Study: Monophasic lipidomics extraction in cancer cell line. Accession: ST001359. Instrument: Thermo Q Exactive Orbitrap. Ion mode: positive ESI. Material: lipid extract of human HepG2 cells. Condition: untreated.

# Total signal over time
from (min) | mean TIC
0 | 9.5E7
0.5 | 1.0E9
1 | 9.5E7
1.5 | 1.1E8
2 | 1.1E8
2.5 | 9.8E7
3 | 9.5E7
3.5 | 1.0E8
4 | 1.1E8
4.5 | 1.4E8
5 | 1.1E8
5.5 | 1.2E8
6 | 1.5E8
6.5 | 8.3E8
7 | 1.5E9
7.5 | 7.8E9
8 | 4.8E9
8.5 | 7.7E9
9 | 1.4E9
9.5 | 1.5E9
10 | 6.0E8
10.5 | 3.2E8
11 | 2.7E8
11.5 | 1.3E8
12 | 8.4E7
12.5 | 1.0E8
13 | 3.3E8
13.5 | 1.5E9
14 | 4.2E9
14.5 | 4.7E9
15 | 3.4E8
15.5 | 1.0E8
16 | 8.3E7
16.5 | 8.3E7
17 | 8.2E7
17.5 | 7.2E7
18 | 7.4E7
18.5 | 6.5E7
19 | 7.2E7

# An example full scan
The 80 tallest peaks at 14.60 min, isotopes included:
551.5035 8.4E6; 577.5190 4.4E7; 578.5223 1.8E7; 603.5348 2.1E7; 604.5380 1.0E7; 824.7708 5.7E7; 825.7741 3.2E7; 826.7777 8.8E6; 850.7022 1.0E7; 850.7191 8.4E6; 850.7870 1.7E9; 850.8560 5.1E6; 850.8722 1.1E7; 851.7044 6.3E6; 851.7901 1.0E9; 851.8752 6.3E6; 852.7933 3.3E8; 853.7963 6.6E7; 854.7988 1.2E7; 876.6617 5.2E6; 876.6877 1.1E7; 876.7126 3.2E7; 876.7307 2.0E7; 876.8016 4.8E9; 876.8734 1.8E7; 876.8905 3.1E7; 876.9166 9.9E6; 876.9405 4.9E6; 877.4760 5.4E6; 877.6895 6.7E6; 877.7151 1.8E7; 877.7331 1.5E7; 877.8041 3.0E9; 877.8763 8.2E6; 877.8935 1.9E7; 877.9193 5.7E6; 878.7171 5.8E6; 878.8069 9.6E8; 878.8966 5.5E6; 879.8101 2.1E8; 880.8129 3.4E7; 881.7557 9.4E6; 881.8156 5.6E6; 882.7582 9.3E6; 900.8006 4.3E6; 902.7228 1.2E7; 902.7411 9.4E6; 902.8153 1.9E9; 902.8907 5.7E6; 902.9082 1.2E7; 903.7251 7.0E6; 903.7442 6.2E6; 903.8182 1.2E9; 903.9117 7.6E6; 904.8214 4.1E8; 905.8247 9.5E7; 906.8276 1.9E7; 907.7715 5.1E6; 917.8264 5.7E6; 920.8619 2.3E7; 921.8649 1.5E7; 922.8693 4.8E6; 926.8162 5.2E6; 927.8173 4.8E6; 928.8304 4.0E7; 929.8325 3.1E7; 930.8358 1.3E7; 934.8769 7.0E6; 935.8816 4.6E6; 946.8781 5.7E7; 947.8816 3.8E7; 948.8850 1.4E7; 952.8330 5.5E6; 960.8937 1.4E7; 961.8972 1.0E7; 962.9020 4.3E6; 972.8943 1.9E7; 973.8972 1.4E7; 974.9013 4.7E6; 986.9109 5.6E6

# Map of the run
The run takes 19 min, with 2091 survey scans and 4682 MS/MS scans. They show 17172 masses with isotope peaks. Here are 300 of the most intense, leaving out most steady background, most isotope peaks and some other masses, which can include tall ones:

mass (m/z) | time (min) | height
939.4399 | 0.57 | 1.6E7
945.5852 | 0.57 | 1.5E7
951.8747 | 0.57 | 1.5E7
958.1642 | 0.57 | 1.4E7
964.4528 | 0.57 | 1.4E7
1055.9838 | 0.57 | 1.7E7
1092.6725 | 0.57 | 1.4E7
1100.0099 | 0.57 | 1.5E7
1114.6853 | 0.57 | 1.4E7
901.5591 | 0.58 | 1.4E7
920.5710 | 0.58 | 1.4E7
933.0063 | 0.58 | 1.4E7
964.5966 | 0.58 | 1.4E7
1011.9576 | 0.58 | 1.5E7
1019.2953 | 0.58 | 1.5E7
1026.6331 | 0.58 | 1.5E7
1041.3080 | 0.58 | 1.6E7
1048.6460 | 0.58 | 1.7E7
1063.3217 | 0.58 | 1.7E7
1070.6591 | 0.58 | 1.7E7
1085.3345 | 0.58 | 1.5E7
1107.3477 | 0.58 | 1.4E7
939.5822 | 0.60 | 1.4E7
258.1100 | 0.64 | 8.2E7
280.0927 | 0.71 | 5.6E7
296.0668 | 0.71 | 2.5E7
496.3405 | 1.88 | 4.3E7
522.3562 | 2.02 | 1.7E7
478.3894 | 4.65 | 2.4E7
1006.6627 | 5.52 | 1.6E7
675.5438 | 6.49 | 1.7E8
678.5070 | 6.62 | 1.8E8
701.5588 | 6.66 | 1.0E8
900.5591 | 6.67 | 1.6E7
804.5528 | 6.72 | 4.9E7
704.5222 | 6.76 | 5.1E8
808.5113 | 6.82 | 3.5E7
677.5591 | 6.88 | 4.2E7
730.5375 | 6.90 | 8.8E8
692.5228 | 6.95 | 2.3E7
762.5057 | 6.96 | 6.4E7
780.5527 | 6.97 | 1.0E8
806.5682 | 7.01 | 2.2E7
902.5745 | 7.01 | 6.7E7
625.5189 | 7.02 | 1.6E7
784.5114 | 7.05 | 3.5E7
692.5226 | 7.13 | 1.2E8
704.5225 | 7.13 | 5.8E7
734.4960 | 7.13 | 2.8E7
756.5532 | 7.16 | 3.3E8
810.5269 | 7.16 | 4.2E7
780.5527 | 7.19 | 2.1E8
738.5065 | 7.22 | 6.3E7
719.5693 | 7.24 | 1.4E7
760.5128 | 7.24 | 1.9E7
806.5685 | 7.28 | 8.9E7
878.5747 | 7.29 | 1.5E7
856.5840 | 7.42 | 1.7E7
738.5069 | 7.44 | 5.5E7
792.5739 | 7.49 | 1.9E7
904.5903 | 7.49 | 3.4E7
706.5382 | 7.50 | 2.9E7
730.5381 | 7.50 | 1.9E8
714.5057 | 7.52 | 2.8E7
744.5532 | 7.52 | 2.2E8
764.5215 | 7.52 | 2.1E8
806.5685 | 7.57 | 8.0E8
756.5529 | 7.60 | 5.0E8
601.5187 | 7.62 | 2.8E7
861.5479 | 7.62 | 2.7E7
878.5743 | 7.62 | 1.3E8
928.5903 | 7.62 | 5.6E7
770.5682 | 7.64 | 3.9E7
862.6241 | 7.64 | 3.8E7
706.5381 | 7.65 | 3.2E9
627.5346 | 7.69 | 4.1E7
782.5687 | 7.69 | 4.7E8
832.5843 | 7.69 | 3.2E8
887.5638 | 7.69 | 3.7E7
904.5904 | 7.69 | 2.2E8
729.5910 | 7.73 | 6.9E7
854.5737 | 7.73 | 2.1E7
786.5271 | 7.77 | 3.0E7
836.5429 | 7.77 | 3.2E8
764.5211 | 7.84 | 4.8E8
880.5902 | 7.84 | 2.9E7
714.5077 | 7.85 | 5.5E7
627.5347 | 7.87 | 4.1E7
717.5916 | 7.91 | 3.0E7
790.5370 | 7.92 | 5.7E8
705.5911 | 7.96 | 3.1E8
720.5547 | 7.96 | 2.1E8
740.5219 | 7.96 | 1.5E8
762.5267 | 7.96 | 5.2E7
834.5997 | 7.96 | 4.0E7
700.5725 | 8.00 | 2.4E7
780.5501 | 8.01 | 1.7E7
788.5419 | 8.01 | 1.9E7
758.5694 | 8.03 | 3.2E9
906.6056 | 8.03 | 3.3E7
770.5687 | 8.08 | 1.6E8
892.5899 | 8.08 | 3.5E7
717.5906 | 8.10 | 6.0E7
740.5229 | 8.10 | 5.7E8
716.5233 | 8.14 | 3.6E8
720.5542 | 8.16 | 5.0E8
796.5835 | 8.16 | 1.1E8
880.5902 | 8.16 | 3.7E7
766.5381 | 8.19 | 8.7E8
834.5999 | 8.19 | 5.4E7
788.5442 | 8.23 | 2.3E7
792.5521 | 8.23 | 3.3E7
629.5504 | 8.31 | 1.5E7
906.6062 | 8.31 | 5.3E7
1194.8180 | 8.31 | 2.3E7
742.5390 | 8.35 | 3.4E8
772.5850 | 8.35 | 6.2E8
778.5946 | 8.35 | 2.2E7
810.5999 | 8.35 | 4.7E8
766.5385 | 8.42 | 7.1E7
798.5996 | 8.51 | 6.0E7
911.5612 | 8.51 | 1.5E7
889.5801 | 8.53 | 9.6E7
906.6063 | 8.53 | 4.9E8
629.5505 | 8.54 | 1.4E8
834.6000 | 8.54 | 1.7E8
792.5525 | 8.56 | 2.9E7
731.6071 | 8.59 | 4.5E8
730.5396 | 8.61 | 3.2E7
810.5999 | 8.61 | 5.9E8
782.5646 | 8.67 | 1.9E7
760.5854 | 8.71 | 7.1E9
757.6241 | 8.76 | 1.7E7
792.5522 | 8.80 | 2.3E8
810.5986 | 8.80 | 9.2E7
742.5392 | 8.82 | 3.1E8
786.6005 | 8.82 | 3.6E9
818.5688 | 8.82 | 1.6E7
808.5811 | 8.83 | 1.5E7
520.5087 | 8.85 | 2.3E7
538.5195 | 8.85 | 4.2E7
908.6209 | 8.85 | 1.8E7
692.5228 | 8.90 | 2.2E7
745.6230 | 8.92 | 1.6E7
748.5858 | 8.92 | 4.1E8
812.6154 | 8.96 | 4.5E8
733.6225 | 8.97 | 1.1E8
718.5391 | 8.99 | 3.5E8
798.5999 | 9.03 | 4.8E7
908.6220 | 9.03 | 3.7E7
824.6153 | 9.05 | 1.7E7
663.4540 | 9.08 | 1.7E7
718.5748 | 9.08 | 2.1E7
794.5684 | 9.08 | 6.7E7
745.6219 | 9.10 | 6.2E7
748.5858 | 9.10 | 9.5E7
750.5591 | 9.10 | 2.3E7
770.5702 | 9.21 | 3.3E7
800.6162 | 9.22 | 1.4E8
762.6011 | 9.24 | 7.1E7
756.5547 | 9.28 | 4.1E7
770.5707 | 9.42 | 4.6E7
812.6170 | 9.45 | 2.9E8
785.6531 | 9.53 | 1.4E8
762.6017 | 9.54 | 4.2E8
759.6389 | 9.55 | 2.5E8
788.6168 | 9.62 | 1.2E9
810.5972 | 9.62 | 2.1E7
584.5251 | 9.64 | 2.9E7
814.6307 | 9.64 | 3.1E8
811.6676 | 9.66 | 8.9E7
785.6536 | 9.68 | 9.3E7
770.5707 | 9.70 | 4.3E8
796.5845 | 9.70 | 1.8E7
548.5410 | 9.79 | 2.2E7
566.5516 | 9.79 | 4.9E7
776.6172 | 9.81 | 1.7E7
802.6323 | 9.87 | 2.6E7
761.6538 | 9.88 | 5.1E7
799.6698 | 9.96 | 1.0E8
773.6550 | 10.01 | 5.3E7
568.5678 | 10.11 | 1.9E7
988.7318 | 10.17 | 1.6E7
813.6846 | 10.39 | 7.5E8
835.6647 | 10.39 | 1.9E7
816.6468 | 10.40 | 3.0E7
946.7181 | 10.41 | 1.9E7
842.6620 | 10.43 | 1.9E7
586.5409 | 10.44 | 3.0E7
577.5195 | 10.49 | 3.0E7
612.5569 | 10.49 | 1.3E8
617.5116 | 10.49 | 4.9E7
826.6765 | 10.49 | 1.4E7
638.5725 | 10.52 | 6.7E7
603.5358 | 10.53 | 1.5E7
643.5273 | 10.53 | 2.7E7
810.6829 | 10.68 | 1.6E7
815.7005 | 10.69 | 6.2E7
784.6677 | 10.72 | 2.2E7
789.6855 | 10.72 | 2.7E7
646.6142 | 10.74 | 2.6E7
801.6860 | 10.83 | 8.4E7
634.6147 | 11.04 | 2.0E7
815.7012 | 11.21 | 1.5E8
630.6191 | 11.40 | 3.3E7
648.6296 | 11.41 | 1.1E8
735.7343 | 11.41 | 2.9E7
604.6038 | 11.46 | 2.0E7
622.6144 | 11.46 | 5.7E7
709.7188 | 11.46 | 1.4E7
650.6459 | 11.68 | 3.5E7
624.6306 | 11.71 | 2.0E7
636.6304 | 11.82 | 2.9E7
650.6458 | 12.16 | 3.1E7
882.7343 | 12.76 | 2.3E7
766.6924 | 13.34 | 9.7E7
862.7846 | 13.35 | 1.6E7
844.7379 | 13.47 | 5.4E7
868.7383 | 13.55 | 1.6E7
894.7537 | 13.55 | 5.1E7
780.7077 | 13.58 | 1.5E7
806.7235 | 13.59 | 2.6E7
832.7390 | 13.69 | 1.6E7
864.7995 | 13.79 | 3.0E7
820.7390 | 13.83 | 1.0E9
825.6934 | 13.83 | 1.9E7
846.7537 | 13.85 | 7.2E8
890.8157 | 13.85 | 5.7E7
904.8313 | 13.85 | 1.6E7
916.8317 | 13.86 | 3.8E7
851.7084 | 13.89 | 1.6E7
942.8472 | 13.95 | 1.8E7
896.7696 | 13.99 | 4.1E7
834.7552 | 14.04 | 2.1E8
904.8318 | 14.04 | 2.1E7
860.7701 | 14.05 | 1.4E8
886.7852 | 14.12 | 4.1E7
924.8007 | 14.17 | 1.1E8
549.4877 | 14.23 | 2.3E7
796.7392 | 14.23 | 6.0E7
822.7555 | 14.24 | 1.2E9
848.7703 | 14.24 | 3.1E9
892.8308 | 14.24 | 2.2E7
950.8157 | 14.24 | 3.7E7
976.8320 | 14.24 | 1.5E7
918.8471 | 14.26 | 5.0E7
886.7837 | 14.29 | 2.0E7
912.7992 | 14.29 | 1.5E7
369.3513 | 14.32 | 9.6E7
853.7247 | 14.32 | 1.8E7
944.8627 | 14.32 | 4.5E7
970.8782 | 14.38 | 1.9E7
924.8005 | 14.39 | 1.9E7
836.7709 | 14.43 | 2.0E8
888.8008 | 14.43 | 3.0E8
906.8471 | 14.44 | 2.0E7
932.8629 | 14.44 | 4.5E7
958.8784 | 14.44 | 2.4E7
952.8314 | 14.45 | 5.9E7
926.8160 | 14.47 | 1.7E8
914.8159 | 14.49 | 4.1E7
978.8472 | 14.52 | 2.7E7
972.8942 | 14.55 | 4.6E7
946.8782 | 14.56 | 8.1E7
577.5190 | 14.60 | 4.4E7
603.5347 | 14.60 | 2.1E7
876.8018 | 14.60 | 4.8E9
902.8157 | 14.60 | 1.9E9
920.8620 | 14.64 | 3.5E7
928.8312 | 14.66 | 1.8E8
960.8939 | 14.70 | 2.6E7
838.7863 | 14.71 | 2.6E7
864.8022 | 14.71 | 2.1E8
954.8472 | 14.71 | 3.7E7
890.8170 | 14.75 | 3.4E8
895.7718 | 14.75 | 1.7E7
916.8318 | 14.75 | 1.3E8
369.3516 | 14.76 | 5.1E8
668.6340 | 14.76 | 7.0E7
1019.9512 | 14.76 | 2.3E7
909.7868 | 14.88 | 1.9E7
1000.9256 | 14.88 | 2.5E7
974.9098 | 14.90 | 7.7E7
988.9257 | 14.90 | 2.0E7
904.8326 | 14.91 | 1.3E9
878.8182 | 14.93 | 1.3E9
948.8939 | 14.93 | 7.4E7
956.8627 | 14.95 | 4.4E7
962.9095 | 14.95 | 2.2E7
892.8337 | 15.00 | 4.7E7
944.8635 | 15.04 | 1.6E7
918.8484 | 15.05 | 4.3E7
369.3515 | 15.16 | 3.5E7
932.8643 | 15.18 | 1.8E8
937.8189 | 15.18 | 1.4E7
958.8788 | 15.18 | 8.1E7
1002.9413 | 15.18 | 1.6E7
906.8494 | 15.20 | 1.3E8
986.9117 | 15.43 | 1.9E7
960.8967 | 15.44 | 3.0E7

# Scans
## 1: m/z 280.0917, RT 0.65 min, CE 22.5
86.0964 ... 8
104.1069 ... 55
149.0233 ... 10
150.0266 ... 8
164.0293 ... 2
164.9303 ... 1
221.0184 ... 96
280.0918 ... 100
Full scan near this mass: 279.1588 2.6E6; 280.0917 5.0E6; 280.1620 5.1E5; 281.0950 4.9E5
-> Glycero-3-phosphocholine, C[N+](C)(C)CCOP(=O)([O-])OCC(O)CO; C8H20NO6P, [M+Na]+. No standard was run. Confidence 0.97.
Peak formulas, by exact mass:
- 86.0964: C5H12N+
- 104.1069: C5H14NO+ choline
- 221.0184: C5H11NaO6P+ from *CCOP(=O)([O-])OCC(O)CO
- 280.0918: C8H20NNaO6P+ (precursor)
Ranked candidates for C8H20NO6P [M+Na]+:
- Glycero-3-phosphocholine, C[N+](C)(C)CCOP(=O)([O-])OCC(O)CO: 97%
- something else: 3%

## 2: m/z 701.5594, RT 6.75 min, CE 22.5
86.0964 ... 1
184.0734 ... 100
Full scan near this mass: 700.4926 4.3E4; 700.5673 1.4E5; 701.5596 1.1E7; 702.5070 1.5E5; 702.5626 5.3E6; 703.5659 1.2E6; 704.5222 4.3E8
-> [M+H]+ of SM 34:2;O2, C39H77N2O6P. Confidence 0.99.
Peak formulas, by exact mass:
- 184.0734: C5H15NO4P+

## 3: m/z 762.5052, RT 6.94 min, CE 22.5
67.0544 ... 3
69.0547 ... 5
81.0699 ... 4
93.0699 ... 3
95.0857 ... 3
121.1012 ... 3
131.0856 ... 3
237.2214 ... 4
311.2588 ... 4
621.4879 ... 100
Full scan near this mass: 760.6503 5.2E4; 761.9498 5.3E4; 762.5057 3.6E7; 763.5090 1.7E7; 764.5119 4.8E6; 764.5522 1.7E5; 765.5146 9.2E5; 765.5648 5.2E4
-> Lipid: PE 38:7 (C43H72NO8P, [M+H]+). Sum composition; the individual chains are not resolved.
Peak formulas, by exact mass:
- 621.4879: C41H65O4+

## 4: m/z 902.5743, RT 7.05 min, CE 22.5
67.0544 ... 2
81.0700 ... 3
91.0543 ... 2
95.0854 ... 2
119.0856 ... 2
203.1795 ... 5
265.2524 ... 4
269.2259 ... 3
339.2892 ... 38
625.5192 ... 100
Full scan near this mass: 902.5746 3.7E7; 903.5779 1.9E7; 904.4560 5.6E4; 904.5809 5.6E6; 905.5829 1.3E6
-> Level 3: PI 38:5 | C47H81O13P | [M+NH4]+.
Peak formulas, by exact mass:
- 203.1795: C15H23+
- 339.2892: C21H39O3+

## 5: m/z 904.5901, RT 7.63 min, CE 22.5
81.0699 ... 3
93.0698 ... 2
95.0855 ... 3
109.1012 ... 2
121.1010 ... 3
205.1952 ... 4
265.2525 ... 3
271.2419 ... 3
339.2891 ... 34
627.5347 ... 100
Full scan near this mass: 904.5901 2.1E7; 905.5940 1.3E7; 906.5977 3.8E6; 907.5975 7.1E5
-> [M+NH4]+ of PI 38:4, C47H83O13P (rule-based lipid annotation). Sum composition; the individual chains are not resolved.
Peak formulas, by exact mass:
- 339.2891: C21H39O3+
- 627.5347: C41H71O4+

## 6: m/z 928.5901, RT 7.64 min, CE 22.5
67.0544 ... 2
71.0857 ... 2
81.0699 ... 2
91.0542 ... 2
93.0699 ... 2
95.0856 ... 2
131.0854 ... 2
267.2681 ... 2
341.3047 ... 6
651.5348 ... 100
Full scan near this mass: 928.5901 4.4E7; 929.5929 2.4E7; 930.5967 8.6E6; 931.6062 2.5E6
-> Fragments are those of a phosphatidylinositol. Mass fits PI 40:6, C49H83O13P, as [M+NH4]+.
Peak formulas, by exact mass:
- 341.3047: C21H41O3+

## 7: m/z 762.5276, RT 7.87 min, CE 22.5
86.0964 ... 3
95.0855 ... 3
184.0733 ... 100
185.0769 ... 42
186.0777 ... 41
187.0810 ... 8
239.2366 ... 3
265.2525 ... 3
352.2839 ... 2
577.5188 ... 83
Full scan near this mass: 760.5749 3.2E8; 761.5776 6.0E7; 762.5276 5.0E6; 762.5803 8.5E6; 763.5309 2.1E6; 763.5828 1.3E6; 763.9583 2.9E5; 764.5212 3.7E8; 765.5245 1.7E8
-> [M+H]+ of PS 34:1, C40H76NO10P. Confidence 0.99.
Peak formulas, by exact mass:
- 184.0733: C5H15NO4P+
- 577.5188: C37H69O4+

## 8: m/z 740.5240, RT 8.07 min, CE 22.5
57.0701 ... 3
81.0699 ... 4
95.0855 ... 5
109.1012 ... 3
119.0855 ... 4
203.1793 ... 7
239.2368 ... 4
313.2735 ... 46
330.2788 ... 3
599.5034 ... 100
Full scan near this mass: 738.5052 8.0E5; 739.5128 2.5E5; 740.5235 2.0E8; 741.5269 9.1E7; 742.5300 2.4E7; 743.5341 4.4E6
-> phosphatidylethanolamine; PE 36:4; C41H74NO8P; [M+H]+. Sum composition; the individual chains are not resolved.
Peak formulas, by exact mass:
- 95.0855: C7H11+
- 203.1793: C15H23+
- 239.2368: C16H31O+
- 313.2735: C19H37O3+
- 599.5034: C39H67O4+

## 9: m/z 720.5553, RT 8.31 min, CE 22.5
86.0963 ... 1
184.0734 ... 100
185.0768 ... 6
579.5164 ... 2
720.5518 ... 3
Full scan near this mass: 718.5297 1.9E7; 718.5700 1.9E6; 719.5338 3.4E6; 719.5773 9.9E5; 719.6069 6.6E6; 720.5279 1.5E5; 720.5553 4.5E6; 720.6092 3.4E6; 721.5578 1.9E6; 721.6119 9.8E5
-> [M+H]+ of PC 31:0, C39H78NO8P. Confidence 0.99.
Peak formulas, by exact mass:
- 184.0734: C5H15NO4P+
- 720.5518: C39H79NO8P+ (precursor)

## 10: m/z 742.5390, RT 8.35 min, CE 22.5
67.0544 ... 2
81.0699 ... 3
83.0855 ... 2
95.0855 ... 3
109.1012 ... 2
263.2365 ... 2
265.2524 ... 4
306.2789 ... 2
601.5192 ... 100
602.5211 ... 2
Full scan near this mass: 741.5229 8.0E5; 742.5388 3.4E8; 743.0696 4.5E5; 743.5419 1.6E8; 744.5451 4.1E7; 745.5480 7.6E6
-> PE 36:3, C41H76NO8P, [M+H]+; phosphatidylethanolamine by its class-specific fragments.
Peak formulas, by exact mass:
- 601.5192: C39H69O4+

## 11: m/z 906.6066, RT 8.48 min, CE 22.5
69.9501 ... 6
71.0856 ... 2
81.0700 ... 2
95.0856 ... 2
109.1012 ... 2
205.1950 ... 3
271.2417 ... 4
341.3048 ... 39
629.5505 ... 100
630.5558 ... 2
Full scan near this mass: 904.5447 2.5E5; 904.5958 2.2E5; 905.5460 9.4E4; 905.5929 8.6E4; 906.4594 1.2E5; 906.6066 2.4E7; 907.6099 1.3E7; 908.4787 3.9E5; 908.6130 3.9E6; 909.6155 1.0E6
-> PI 38:3, C47H85O13P, [M+NH4]+; phosphatidylinositol by its class-specific fragments. Sum composition; the individual chains are not resolved.
Peak formulas, by exact mass:
- 341.3048: C21H41O3+
- 629.5505: C41H73O4+

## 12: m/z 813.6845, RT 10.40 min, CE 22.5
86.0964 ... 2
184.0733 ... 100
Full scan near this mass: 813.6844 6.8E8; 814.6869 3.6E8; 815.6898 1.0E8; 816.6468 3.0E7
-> [M+H]+ of SM 42:2;O2, C47H93N2O6P. Confidence 0.95.
Peak formulas, by exact mass:
- 184.0733: C5H15NO4P+

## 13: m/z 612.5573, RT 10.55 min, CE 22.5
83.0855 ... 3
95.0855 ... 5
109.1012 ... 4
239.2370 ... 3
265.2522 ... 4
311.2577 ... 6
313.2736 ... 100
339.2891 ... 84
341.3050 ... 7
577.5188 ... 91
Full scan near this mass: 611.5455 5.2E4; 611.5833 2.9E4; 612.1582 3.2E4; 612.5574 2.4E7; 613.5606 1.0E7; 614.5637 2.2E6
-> Fragments are those of a diacylglycerol. Mass fits DG 16:0_18:1, C37H70O5, as [M+NH4]+.
Peak formulas, by exact mass:
- 95.0855: C7H11+
- 265.2522: C18H33O+
- 311.2577: C19H35O3+
- 313.2736: C19H37O3+
- 339.2891: C21H39O3+
- 341.3050: C21H41O3+
- 577.5188: C37H69O4+ (loss of H2O + NH3)

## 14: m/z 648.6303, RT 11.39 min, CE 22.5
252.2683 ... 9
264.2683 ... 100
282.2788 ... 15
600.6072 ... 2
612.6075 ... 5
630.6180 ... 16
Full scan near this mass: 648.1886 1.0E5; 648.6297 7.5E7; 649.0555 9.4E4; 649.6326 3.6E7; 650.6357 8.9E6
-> ceramide; Cer 18:1;O2/24:1; C42H81NO3; [M+H]+.
Peak formulas, by exact mass:
- 252.2683: C17H34N+
- 264.2683: C18H34N+
- 282.2788: C18H36NO+
- 612.6075: C42H78NO+ (loss of 2 H2O)
- 630.6180: C42H80NO2+ (loss of H2O)

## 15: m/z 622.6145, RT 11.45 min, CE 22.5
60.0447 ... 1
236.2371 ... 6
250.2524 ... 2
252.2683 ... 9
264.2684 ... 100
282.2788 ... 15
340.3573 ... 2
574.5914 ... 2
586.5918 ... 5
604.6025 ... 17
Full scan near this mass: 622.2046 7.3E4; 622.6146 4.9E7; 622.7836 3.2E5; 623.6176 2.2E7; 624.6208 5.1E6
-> Cer 18:1;O2/22:0, C40H79NO3, [M+H]+; ceramide by its class-specific fragments.
Peak formulas, by exact mass:
- 236.2371: C16H30N+
- 252.2683: C17H34N+
- 264.2684: C18H34N+
- 282.2788: C18H36NO+
- 586.5918: C40H76NO+ (loss of 2 H2O)
- 604.6025: C40H78NO2+ (loss of H2O)

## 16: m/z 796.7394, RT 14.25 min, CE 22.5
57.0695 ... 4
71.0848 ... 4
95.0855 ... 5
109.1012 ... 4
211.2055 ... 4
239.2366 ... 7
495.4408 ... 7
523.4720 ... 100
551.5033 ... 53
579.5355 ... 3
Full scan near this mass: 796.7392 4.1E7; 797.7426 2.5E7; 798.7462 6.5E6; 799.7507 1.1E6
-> triacylglycerol; TG 46:0; C49H94O6; [M+NH4]+. Sum composition; the individual chains are not resolved.
Peak formulas, by exact mass:
- 57.0695: C4H9+
- 95.0855: C7H11+
- 109.1012: C8H13+
- 211.2055: C14H27O+
- 239.2366: C16H31O+
- 495.4408: C31H59O4+
- 523.4720: C33H63O4+
- 551.5033: C35H67O4+

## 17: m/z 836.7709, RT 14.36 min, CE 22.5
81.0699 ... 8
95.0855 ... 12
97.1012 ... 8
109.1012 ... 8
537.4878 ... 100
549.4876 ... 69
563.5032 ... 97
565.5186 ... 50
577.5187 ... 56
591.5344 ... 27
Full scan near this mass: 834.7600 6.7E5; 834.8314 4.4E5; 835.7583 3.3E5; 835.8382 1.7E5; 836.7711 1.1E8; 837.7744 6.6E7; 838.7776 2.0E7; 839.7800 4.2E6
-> [M+NH4]+ of TG 49:1, C52H98O6 (rule-based lipid annotation). Sum composition; the individual chains are not resolved.
Peak formulas, by exact mass:
- 81.0699: C6H9+
- 95.0855: C7H11+
- 97.1012: C7H13+
- 109.1012: C8H13+
- 537.4878: C34H65O4+
- 549.4876: C35H65O4+
- 563.5032: C36H67O4+
- 565.5186: C36H69O4+
- 577.5187: C37H69O4+
- 591.5344: C38H71O4+

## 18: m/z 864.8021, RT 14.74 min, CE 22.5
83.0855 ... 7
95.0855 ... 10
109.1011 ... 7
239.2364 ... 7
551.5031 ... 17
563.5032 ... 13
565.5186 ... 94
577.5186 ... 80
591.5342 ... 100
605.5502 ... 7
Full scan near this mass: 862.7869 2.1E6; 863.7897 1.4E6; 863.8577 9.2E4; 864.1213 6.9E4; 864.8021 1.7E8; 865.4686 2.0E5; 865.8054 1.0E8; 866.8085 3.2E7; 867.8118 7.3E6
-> triacylglycerol; TG 51:1; C54H102O6; [M+NH4]+.
Peak formulas, by exact mass:
- 83.0855: C6H11+
- 95.0855: C7H11+
- 109.1011: C8H13+
- 239.2364: C16H31O+
- 551.5031: C35H67O4+
- 563.5032: C36H67O4+
- 565.5186: C36H69O4+
- 577.5186: C37H69O4+
- 591.5342: C38H71O4+
- 605.5502: C39H73O4+

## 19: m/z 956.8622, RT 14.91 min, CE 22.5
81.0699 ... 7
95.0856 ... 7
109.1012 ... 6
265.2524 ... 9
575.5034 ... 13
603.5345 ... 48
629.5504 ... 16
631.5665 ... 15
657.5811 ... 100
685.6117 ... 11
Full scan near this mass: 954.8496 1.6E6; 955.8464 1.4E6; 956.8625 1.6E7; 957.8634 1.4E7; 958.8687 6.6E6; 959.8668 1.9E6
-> triacylglycerol; TG 58:4; C61H110O6; [M+NH4]+.
Peak formulas, by exact mass:
- 81.0699: C6H9+
- 95.0856: C7H11+
- 109.1012: C8H13+
- 265.2524: C18H33O+
- 575.5034: C37H67O4+
- 603.5345: C39H71O4+
- 629.5504: C41H73O4+
- 631.5665: C41H75O4+
- 657.5811: C43H77O4+
- 685.6117: C45H81O4+

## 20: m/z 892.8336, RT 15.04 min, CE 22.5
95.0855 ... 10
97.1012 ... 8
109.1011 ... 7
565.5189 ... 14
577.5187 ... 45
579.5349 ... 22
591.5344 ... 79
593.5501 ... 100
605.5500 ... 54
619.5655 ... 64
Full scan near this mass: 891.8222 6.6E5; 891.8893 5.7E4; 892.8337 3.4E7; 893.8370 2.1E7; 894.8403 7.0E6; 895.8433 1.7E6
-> Lipid: TG 53:1 (C56H106O6, [M+NH4]+).
Peak formulas, by exact mass:
- 95.0855: C7H11+
- 97.1012: C7H13+
- 109.1011: C8H13+
- 565.5189: C36H69O4+
- 577.5187: C37H69O4+
- 579.5349: C37H71O4+
- 591.5344: C38H71O4+
- 593.5501: C38H73O4+
- 605.5500: C39H73O4+
- 619.5655: C40H75O4+

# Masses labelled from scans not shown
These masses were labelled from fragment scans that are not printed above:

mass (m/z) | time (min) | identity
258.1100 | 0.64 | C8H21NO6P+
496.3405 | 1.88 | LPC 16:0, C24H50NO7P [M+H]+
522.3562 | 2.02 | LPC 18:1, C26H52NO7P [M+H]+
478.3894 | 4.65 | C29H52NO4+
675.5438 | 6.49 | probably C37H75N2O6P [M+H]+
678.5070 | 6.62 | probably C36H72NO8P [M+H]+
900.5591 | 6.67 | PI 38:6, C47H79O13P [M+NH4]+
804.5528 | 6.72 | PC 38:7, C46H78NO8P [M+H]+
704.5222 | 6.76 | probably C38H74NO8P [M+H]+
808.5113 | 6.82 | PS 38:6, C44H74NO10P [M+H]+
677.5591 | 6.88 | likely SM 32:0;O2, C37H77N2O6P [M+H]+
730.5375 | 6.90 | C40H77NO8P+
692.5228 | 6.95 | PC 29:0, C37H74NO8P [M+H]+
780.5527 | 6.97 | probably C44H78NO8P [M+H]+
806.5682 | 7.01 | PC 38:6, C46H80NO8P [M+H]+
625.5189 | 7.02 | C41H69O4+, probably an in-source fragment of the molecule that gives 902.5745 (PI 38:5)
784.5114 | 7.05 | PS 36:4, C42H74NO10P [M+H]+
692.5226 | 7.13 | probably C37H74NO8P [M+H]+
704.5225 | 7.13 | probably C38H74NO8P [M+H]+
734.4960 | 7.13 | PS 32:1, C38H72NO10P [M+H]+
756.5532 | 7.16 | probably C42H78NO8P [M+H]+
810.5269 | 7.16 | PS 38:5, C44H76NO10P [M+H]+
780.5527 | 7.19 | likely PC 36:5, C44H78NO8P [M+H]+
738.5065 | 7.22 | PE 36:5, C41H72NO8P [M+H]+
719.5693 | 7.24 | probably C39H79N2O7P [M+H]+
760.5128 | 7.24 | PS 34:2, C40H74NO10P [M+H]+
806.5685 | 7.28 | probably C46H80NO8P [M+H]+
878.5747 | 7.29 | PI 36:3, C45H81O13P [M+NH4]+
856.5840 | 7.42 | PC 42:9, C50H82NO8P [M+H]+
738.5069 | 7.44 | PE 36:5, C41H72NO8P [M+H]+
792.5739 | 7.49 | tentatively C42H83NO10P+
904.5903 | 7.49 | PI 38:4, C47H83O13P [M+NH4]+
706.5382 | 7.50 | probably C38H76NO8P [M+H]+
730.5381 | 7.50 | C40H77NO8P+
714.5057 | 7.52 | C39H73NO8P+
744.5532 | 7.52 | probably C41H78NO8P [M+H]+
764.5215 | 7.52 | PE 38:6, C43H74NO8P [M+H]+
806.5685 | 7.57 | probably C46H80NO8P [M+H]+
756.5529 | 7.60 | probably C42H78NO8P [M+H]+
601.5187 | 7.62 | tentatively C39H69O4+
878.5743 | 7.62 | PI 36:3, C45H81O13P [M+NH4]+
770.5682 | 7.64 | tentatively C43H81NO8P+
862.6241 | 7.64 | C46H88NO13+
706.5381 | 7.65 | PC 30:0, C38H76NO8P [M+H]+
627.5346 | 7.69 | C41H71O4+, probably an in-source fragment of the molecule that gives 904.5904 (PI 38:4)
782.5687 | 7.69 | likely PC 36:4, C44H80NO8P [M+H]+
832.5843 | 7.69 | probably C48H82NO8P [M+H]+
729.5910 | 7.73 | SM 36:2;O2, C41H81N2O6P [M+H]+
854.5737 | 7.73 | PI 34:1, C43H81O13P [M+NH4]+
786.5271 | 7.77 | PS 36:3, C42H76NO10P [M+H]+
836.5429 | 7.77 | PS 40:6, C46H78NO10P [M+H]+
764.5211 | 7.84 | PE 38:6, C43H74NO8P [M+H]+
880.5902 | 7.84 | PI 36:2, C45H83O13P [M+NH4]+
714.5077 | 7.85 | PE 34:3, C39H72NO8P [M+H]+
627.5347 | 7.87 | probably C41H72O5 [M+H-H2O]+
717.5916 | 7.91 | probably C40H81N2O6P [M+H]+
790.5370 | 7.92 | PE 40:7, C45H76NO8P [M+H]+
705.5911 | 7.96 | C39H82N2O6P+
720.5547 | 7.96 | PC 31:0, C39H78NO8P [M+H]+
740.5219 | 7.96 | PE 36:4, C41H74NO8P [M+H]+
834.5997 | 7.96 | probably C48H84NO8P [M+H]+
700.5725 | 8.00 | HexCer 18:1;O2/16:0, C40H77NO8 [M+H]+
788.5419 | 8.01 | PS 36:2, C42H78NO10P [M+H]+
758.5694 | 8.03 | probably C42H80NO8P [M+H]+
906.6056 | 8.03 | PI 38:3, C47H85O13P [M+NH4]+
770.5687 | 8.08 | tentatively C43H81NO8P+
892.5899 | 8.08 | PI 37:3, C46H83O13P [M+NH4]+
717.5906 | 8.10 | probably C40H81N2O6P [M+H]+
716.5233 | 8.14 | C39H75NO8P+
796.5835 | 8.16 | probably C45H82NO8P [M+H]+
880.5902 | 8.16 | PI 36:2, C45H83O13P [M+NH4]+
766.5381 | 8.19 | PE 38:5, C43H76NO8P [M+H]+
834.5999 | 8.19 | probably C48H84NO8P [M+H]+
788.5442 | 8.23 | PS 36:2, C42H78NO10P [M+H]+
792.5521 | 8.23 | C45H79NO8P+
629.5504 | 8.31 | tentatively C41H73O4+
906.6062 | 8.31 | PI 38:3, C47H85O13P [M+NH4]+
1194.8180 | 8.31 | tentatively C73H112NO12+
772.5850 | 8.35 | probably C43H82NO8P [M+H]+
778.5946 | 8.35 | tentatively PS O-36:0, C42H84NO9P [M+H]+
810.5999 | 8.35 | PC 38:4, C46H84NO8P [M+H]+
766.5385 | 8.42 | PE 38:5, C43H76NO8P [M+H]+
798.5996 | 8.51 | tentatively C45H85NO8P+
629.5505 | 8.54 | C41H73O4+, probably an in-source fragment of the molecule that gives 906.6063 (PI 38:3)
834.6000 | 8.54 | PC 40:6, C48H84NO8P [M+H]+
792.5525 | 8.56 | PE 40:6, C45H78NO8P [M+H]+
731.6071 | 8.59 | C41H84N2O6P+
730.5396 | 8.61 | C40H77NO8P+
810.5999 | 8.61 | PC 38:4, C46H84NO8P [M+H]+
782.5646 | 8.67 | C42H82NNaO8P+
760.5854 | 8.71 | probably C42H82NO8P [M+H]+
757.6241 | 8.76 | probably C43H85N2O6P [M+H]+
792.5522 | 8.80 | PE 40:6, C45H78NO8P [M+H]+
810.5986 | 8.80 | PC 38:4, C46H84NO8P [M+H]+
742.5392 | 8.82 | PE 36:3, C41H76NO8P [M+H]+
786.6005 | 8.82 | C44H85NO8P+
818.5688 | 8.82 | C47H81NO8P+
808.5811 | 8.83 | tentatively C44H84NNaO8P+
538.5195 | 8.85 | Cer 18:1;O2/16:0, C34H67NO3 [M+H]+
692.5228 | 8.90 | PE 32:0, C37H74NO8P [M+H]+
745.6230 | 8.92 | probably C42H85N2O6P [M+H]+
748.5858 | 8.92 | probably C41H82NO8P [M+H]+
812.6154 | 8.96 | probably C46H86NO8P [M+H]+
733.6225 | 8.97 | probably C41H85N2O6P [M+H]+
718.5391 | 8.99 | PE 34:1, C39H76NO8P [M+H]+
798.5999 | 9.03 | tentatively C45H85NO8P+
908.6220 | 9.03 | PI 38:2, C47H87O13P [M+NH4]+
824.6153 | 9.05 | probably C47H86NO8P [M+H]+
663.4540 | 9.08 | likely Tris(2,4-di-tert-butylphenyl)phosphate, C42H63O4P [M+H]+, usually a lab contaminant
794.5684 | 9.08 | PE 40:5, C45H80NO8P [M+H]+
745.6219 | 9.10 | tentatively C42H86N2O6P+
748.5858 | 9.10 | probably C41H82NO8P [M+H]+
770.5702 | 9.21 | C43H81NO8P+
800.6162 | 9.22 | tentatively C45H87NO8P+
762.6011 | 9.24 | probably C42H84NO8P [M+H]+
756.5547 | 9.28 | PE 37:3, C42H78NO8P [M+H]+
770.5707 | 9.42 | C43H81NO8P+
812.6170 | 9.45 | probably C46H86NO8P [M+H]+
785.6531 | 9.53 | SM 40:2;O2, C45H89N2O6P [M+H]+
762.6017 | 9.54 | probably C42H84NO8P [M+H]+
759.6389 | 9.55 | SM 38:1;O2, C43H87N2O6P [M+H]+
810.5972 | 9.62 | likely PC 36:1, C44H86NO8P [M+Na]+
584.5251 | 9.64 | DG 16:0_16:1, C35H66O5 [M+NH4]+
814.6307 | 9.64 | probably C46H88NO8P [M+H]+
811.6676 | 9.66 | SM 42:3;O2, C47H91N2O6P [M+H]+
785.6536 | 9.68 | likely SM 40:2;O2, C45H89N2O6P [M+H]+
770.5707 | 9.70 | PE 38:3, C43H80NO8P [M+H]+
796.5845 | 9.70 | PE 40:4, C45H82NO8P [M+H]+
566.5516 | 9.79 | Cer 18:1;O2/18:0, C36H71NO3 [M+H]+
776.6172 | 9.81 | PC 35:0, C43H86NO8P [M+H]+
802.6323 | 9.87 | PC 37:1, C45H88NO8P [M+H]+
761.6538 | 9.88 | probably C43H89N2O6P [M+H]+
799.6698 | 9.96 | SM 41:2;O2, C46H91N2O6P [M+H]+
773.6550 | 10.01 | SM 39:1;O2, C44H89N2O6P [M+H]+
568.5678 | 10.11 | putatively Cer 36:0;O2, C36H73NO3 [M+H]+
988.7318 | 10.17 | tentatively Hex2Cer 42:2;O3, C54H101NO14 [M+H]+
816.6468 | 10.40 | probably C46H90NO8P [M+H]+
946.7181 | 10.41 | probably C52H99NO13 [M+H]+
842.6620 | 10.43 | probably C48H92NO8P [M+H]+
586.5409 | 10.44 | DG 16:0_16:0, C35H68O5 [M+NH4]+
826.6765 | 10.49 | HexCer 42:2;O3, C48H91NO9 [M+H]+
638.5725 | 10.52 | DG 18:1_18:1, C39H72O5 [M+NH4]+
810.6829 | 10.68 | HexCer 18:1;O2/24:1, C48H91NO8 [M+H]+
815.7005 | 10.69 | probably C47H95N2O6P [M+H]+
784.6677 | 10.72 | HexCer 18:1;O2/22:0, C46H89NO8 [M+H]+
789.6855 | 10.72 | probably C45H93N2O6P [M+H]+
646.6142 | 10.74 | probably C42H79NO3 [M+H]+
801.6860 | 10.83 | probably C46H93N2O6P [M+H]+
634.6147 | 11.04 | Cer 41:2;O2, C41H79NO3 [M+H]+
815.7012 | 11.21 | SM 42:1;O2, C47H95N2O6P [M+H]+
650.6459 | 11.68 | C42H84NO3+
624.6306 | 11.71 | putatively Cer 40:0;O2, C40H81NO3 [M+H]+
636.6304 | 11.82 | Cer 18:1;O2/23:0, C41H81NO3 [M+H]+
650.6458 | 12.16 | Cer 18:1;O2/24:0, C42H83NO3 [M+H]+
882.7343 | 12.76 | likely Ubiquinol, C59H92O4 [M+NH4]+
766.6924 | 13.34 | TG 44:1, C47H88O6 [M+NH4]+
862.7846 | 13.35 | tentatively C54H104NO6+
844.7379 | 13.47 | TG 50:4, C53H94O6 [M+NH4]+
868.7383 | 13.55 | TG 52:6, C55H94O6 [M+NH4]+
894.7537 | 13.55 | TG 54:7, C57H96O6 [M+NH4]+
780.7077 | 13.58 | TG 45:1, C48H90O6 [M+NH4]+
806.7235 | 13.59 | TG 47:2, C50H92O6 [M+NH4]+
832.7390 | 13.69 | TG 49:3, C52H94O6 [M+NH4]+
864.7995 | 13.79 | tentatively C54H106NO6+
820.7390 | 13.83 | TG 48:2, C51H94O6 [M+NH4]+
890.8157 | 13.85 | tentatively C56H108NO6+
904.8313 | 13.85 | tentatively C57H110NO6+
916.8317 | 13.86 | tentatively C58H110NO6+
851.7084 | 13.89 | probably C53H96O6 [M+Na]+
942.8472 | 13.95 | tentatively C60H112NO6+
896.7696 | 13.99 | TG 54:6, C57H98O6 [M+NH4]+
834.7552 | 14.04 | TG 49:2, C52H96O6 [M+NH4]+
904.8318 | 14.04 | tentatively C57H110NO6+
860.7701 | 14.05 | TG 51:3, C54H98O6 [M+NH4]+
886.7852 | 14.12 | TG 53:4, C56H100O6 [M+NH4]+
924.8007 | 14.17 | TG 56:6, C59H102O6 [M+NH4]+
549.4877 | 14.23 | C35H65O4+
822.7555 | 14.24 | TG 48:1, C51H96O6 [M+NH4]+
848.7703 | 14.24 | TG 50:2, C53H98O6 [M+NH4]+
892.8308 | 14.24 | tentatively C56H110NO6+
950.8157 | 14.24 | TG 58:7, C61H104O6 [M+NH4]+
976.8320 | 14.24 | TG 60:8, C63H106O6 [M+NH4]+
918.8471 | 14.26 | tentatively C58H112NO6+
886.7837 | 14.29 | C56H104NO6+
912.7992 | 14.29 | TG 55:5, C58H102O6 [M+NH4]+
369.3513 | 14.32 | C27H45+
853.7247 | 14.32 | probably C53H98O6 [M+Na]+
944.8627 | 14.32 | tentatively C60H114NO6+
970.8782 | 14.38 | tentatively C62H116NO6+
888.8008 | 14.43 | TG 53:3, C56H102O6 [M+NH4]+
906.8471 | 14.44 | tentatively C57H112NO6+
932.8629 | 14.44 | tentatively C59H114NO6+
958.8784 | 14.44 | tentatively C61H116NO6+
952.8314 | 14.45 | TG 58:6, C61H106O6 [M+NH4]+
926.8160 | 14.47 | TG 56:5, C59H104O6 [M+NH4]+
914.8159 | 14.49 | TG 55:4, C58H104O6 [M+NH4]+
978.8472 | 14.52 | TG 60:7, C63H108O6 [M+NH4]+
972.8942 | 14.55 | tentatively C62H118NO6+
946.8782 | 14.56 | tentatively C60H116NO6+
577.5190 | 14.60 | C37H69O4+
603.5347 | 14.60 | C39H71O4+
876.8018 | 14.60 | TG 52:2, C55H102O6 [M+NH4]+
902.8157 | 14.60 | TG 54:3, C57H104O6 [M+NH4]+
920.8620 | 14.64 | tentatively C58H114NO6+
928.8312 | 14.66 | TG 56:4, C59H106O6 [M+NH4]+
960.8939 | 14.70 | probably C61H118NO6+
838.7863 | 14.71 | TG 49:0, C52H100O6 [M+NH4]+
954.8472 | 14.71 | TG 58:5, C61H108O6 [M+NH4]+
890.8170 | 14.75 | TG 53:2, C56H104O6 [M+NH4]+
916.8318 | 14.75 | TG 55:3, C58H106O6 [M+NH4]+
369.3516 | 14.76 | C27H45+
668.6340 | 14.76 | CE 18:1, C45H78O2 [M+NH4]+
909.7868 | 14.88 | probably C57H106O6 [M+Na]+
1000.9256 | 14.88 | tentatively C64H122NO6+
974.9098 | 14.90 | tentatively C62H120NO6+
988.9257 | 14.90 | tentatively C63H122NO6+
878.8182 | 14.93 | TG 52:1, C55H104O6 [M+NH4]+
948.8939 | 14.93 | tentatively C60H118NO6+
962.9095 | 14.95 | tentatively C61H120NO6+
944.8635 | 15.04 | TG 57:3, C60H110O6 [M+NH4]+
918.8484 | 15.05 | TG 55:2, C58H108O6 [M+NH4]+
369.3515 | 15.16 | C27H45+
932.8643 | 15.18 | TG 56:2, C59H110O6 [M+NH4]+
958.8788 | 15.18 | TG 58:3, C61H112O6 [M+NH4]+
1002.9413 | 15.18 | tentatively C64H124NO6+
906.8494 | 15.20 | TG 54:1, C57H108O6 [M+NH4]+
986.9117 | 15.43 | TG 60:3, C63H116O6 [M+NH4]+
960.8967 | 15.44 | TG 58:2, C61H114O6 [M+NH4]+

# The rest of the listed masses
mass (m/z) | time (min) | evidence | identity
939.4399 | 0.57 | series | likely an ethoxylated polymer, one of a series with steps of C2H4O
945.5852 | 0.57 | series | likely an ethoxylated polymer, one of a series with steps of C2H4O
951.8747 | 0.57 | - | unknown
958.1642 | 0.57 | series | likely an ethoxylated polymer, one of a series with steps of C2H4O
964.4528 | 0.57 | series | likely an ethoxylated polymer, one of a series with steps of C2H4O
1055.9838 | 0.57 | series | likely an ethoxylated polymer, one of a series with steps of C2H4O
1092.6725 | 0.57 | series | likely an ethoxylated polymer, one of a series with steps of C2H4O
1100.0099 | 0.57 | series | likely an ethoxylated polymer, one of a series with steps of C2H4O
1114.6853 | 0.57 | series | likely an ethoxylated polymer, one of a series with steps of C2H4O
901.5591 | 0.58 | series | likely an ethoxylated polymer, one of a series with steps of C2H4O
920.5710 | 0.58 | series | likely an ethoxylated polymer, one of a series with steps of C2H4O
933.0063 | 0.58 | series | likely an ethoxylated polymer, one of a series with steps of C2H4O
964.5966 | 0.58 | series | likely an ethoxylated polymer, one of a series with steps of C2H4O
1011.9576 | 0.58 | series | likely an ethoxylated polymer, one of a series with steps of C2H4O
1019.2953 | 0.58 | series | likely an ethoxylated polymer, one of a series with steps of C2H4O
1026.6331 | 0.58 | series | likely an ethoxylated polymer, one of a series with steps of C2H4O
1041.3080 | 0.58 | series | likely an ethoxylated polymer, one of a series with steps of C2H4O
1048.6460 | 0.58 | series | likely an ethoxylated polymer, one of a series with steps of C2H4O
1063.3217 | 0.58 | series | likely an ethoxylated polymer, one of a series with steps of C2H4O
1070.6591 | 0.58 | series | likely an ethoxylated polymer, one of a series with steps of C2H4O
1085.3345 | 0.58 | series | likely an ethoxylated polymer, one of a series with steps of C2H4O
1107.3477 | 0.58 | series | likely an ethoxylated polymer, one of a series with steps of C2H4O
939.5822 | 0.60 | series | likely an ethoxylated polymer, one of a series with steps of C2H4O
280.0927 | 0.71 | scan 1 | Glycero-3-phosphocholine, C8H20NO6P [M+Na]+
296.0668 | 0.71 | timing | probably [M+K]+ of the molecule that gives 280.0927 (Glycero-3-phosphocholine)
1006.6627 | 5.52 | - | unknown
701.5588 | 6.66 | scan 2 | SM 34:2;O2, C39H77N2O6P [M+H]+
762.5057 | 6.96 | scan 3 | PE 38:7, C43H72NO8P [M+H]+
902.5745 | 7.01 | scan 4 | PI 38:5, C47H81O13P [M+NH4]+
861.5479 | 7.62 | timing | probably [M+H]+ of the molecule that gives 878.5743 (PI 36:3)
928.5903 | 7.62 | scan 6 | PI 40:6, C49H83O13P [M+NH4]+
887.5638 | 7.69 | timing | probably [M+H]+ of the molecule that gives 904.5904 (PI 38:4)
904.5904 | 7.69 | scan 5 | PI 38:4, C47H83O13P [M+NH4]+
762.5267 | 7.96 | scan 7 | PS 34:1, C40H76NO10P [M+H]+
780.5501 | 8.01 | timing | probably [M+Na]+ of the molecule that gives 758.5694 (C42H80NO8P)
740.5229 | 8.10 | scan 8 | PE 36:4, C41H74NO8P [M+H]+
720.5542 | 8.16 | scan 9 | PC 31:0, C39H78NO8P [M+H]+
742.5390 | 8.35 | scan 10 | PE 36:3, C41H76NO8P [M+H]+
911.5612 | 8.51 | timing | probably [M+Na]+ of the molecule that gives 906.6063 (PI 38:3)
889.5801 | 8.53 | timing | probably [M+H]+ of the molecule that gives 906.6063 (PI 38:3)
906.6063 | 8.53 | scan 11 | PI 38:3, C47H85O13P [M+NH4]+
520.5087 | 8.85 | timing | probably [M+H-H2O]+ of the molecule that gives 538.5195 (Cer 18:1;O2/16:0)
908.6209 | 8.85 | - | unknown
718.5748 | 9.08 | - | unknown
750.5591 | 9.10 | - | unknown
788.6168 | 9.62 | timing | probably [M+H]+ of the molecule that gives 810.5972 (likely PC 36:1)
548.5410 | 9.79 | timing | probably [M+H-H2O]+ of the molecule that gives 566.5516 (Cer 18:1;O2/18:0)
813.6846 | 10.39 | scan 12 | SM 42:2;O2, C47H93N2O6P [M+H]+
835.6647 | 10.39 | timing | probably [M+Na]+ of the molecule that gives 813.6846 (SM 42:2;O2)
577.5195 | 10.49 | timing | probably [M+H-H2O]+ of the molecule that gives 612.5569 (DG 16:0_18:1)
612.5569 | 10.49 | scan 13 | DG 16:0_18:1, C37H70O5 [M+NH4]+
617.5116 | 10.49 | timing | probably [M+Na]+ of the molecule that gives 612.5569 (DG 16:0_18:1)
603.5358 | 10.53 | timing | probably [M+H-H2O]+ of the molecule that gives 638.5725 (DG 18:1_18:1)
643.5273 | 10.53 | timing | probably [M+Na]+ of the molecule that gives 638.5725 (DG 18:1_18:1)
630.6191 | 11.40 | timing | probably [M+H-H2O]+ of the molecule that gives 648.6296 (Cer 18:1;O2/24:1)
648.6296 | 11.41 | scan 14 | Cer 18:1;O2/24:1, C42H81NO3 [M+H]+
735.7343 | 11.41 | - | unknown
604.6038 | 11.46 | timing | probably [M+H-H2O]+ of the molecule that gives 622.6144 (Cer 18:1;O2/22:0)
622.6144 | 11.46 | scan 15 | Cer 18:1;O2/22:0, C40H79NO3 [M+H]+
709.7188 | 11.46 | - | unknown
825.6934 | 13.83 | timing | probably [M+Na]+ of the molecule that gives 820.7390 (TG 48:2)
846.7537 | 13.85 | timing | probably [M+NH4]+ of the molecule that gives 851.7084 (C53H96O6)
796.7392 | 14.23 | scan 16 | TG 46:0, C49H94O6 [M+NH4]+
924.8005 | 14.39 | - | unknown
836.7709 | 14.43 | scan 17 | TG 49:1, C52H98O6 [M+NH4]+
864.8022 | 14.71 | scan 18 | TG 51:1, C54H102O6 [M+NH4]+
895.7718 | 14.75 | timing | probably [M+Na]+ of the molecule that gives 890.8170 (TG 53:2)
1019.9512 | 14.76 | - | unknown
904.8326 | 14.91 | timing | probably [M+NH4]+ of the molecule that gives 909.7868 (C57H106O6)
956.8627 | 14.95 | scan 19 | TG 58:4, C61H110O6 [M+NH4]+
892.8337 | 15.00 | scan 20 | TG 53:1, C56H106O6 [M+NH4]+
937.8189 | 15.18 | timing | probably [M+Na]+ of the molecule that gives 932.8643 (TG 56:2)

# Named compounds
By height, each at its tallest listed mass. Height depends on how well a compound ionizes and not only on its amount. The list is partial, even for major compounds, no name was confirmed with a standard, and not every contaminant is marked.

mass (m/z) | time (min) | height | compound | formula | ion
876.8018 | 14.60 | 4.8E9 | TG 52:2 | C55H102O6 | [M+NH4]+
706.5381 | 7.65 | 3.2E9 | PC 30:0 | C38H76NO8P | [M+H]+
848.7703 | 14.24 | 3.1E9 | TG 50:2 | C53H98O6 | [M+NH4]+
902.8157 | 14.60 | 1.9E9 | TG 54:3 | C57H104O6 | [M+NH4]+
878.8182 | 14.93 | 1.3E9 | TG 52:1 | C55H104O6 | [M+NH4]+
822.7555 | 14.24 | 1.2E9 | TG 48:1 | C51H96O6 | [M+NH4]+
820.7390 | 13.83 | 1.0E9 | TG 48:2 | C51H94O6 | [M+NH4]+
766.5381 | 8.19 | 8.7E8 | PE 38:5 | C43H76NO8P | [M+H]+
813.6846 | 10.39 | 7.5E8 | SM 42:2;O2 | C47H93N2O6P | [M+H]+
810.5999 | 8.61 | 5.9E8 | PC 38:4 | C46H84NO8P | [M+H]+
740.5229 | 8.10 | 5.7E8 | PE 36:4 | C41H74NO8P | [M+H]+
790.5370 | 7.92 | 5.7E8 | PE 40:7 | C45H76NO8P | [M+H]+
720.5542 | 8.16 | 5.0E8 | PC 31:0 | C39H78NO8P | [M+H]+
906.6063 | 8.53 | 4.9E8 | PI 38:3 | C47H85O13P | [M+NH4]+
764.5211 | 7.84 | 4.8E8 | PE 38:6 | C43H74NO8P | [M+H]+
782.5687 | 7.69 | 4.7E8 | likely PC 36:4 | C44H80NO8P | [M+H]+
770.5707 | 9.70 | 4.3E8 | PE 38:3 | C43H80NO8P | [M+H]+
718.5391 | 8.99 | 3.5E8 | PE 34:1 | C39H76NO8P | [M+H]+
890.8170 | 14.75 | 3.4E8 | TG 53:2 | C56H104O6 | [M+NH4]+
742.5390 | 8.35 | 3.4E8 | PE 36:3 | C41H76NO8P | [M+H]+
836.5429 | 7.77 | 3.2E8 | PS 40:6 | C46H78NO10P | [M+H]+
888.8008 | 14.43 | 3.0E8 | TG 53:3 | C56H102O6 | [M+NH4]+
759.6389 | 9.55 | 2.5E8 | SM 38:1;O2 | C43H87N2O6P | [M+H]+
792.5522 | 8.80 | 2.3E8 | PE 40:6 | C45H78NO8P | [M+H]+
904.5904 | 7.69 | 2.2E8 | PI 38:4 | C47H83O13P | [M+NH4]+
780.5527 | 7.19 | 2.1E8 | likely PC 36:5 | C44H78NO8P | [M+H]+
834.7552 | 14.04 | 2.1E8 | TG 49:2 | C52H96O6 | [M+NH4]+
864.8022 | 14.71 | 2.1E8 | TG 51:1 | C54H102O6 | [M+NH4]+
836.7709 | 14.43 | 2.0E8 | TG 49:1 | C52H98O6 | [M+NH4]+
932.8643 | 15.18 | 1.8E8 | TG 56:2 | C59H110O6 | [M+NH4]+
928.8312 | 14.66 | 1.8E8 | TG 56:4 | C59H106O6 | [M+NH4]+
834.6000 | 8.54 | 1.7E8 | PC 40:6 | C48H84NO8P | [M+H]+
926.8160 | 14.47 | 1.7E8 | TG 56:5 | C59H104O6 | [M+NH4]+
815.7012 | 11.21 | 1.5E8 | SM 42:1;O2 | C47H95N2O6P | [M+H]+
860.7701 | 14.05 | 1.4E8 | TG 51:3 | C54H98O6 | [M+NH4]+
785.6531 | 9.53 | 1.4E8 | SM 40:2;O2 | C45H89N2O6P | [M+H]+
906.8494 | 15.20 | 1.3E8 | TG 54:1 | C57H108O6 | [M+NH4]+
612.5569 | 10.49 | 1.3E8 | DG 16:0_18:1 | C37H70O5 | [M+NH4]+
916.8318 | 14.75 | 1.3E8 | TG 55:3 | C58H106O6 | [M+NH4]+
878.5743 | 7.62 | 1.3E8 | PI 36:3 | C45H81O13P | [M+NH4]+
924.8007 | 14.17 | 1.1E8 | TG 56:6 | C59H102O6 | [M+NH4]+
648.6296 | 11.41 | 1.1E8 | Cer 18:1;O2/24:1 | C42H81NO3 | [M+H]+
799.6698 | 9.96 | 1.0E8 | SM 41:2;O2 | C46H91N2O6P | [M+H]+
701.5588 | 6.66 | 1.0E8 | SM 34:2;O2 | C39H77N2O6P | [M+H]+
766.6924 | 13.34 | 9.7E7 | TG 44:1 | C47H88O6 | [M+NH4]+
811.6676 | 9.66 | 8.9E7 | SM 42:3;O2 | C47H91N2O6P | [M+H]+
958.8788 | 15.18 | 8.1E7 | TG 58:3 | C61H112O6 | [M+NH4]+
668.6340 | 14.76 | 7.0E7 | CE 18:1 | C45H78O2 | [M+NH4]+
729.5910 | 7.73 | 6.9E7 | SM 36:2;O2 | C41H81N2O6P | [M+H]+
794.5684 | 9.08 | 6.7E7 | PE 40:5 | C45H80NO8P | [M+H]+
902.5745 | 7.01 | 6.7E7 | PI 38:5 | C47H81O13P | [M+NH4]+
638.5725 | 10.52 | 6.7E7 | DG 18:1_18:1 | C39H72O5 | [M+NH4]+
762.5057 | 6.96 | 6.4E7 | PE 38:7 | C43H72NO8P | [M+H]+
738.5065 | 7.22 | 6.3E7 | PE 36:5 | C41H72NO8P | [M+H]+
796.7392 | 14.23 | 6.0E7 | TG 46:0 | C49H94O6 | [M+NH4]+
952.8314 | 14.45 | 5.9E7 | TG 58:6 | C61H106O6 | [M+NH4]+
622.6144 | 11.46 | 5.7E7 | Cer 18:1;O2/22:0 | C40H79NO3 | [M+H]+
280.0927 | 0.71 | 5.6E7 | Glycero-3-phosphocholine | C8H20NO6P | [M+Na]+
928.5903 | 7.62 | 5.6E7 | PI 40:6 | C49H83O13P | [M+NH4]+
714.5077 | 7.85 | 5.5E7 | PE 34:3 | C39H72NO8P | [M+H]+
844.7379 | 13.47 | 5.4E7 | TG 50:4 | C53H94O6 | [M+NH4]+
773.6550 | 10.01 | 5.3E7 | SM 39:1;O2 | C44H89N2O6P | [M+H]+
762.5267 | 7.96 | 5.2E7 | PS 34:1 | C40H76NO10P | [M+H]+
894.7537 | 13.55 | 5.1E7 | TG 54:7 | C57H96O6 | [M+NH4]+
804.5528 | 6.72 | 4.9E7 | PC 38:7 | C46H78NO8P | [M+H]+
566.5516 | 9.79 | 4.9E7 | Cer 18:1;O2/18:0 | C36H71NO3 | [M+H]+
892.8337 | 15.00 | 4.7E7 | TG 53:1 | C56H106O6 | [M+NH4]+
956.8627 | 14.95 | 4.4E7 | TG 58:4 | C61H110O6 | [M+NH4]+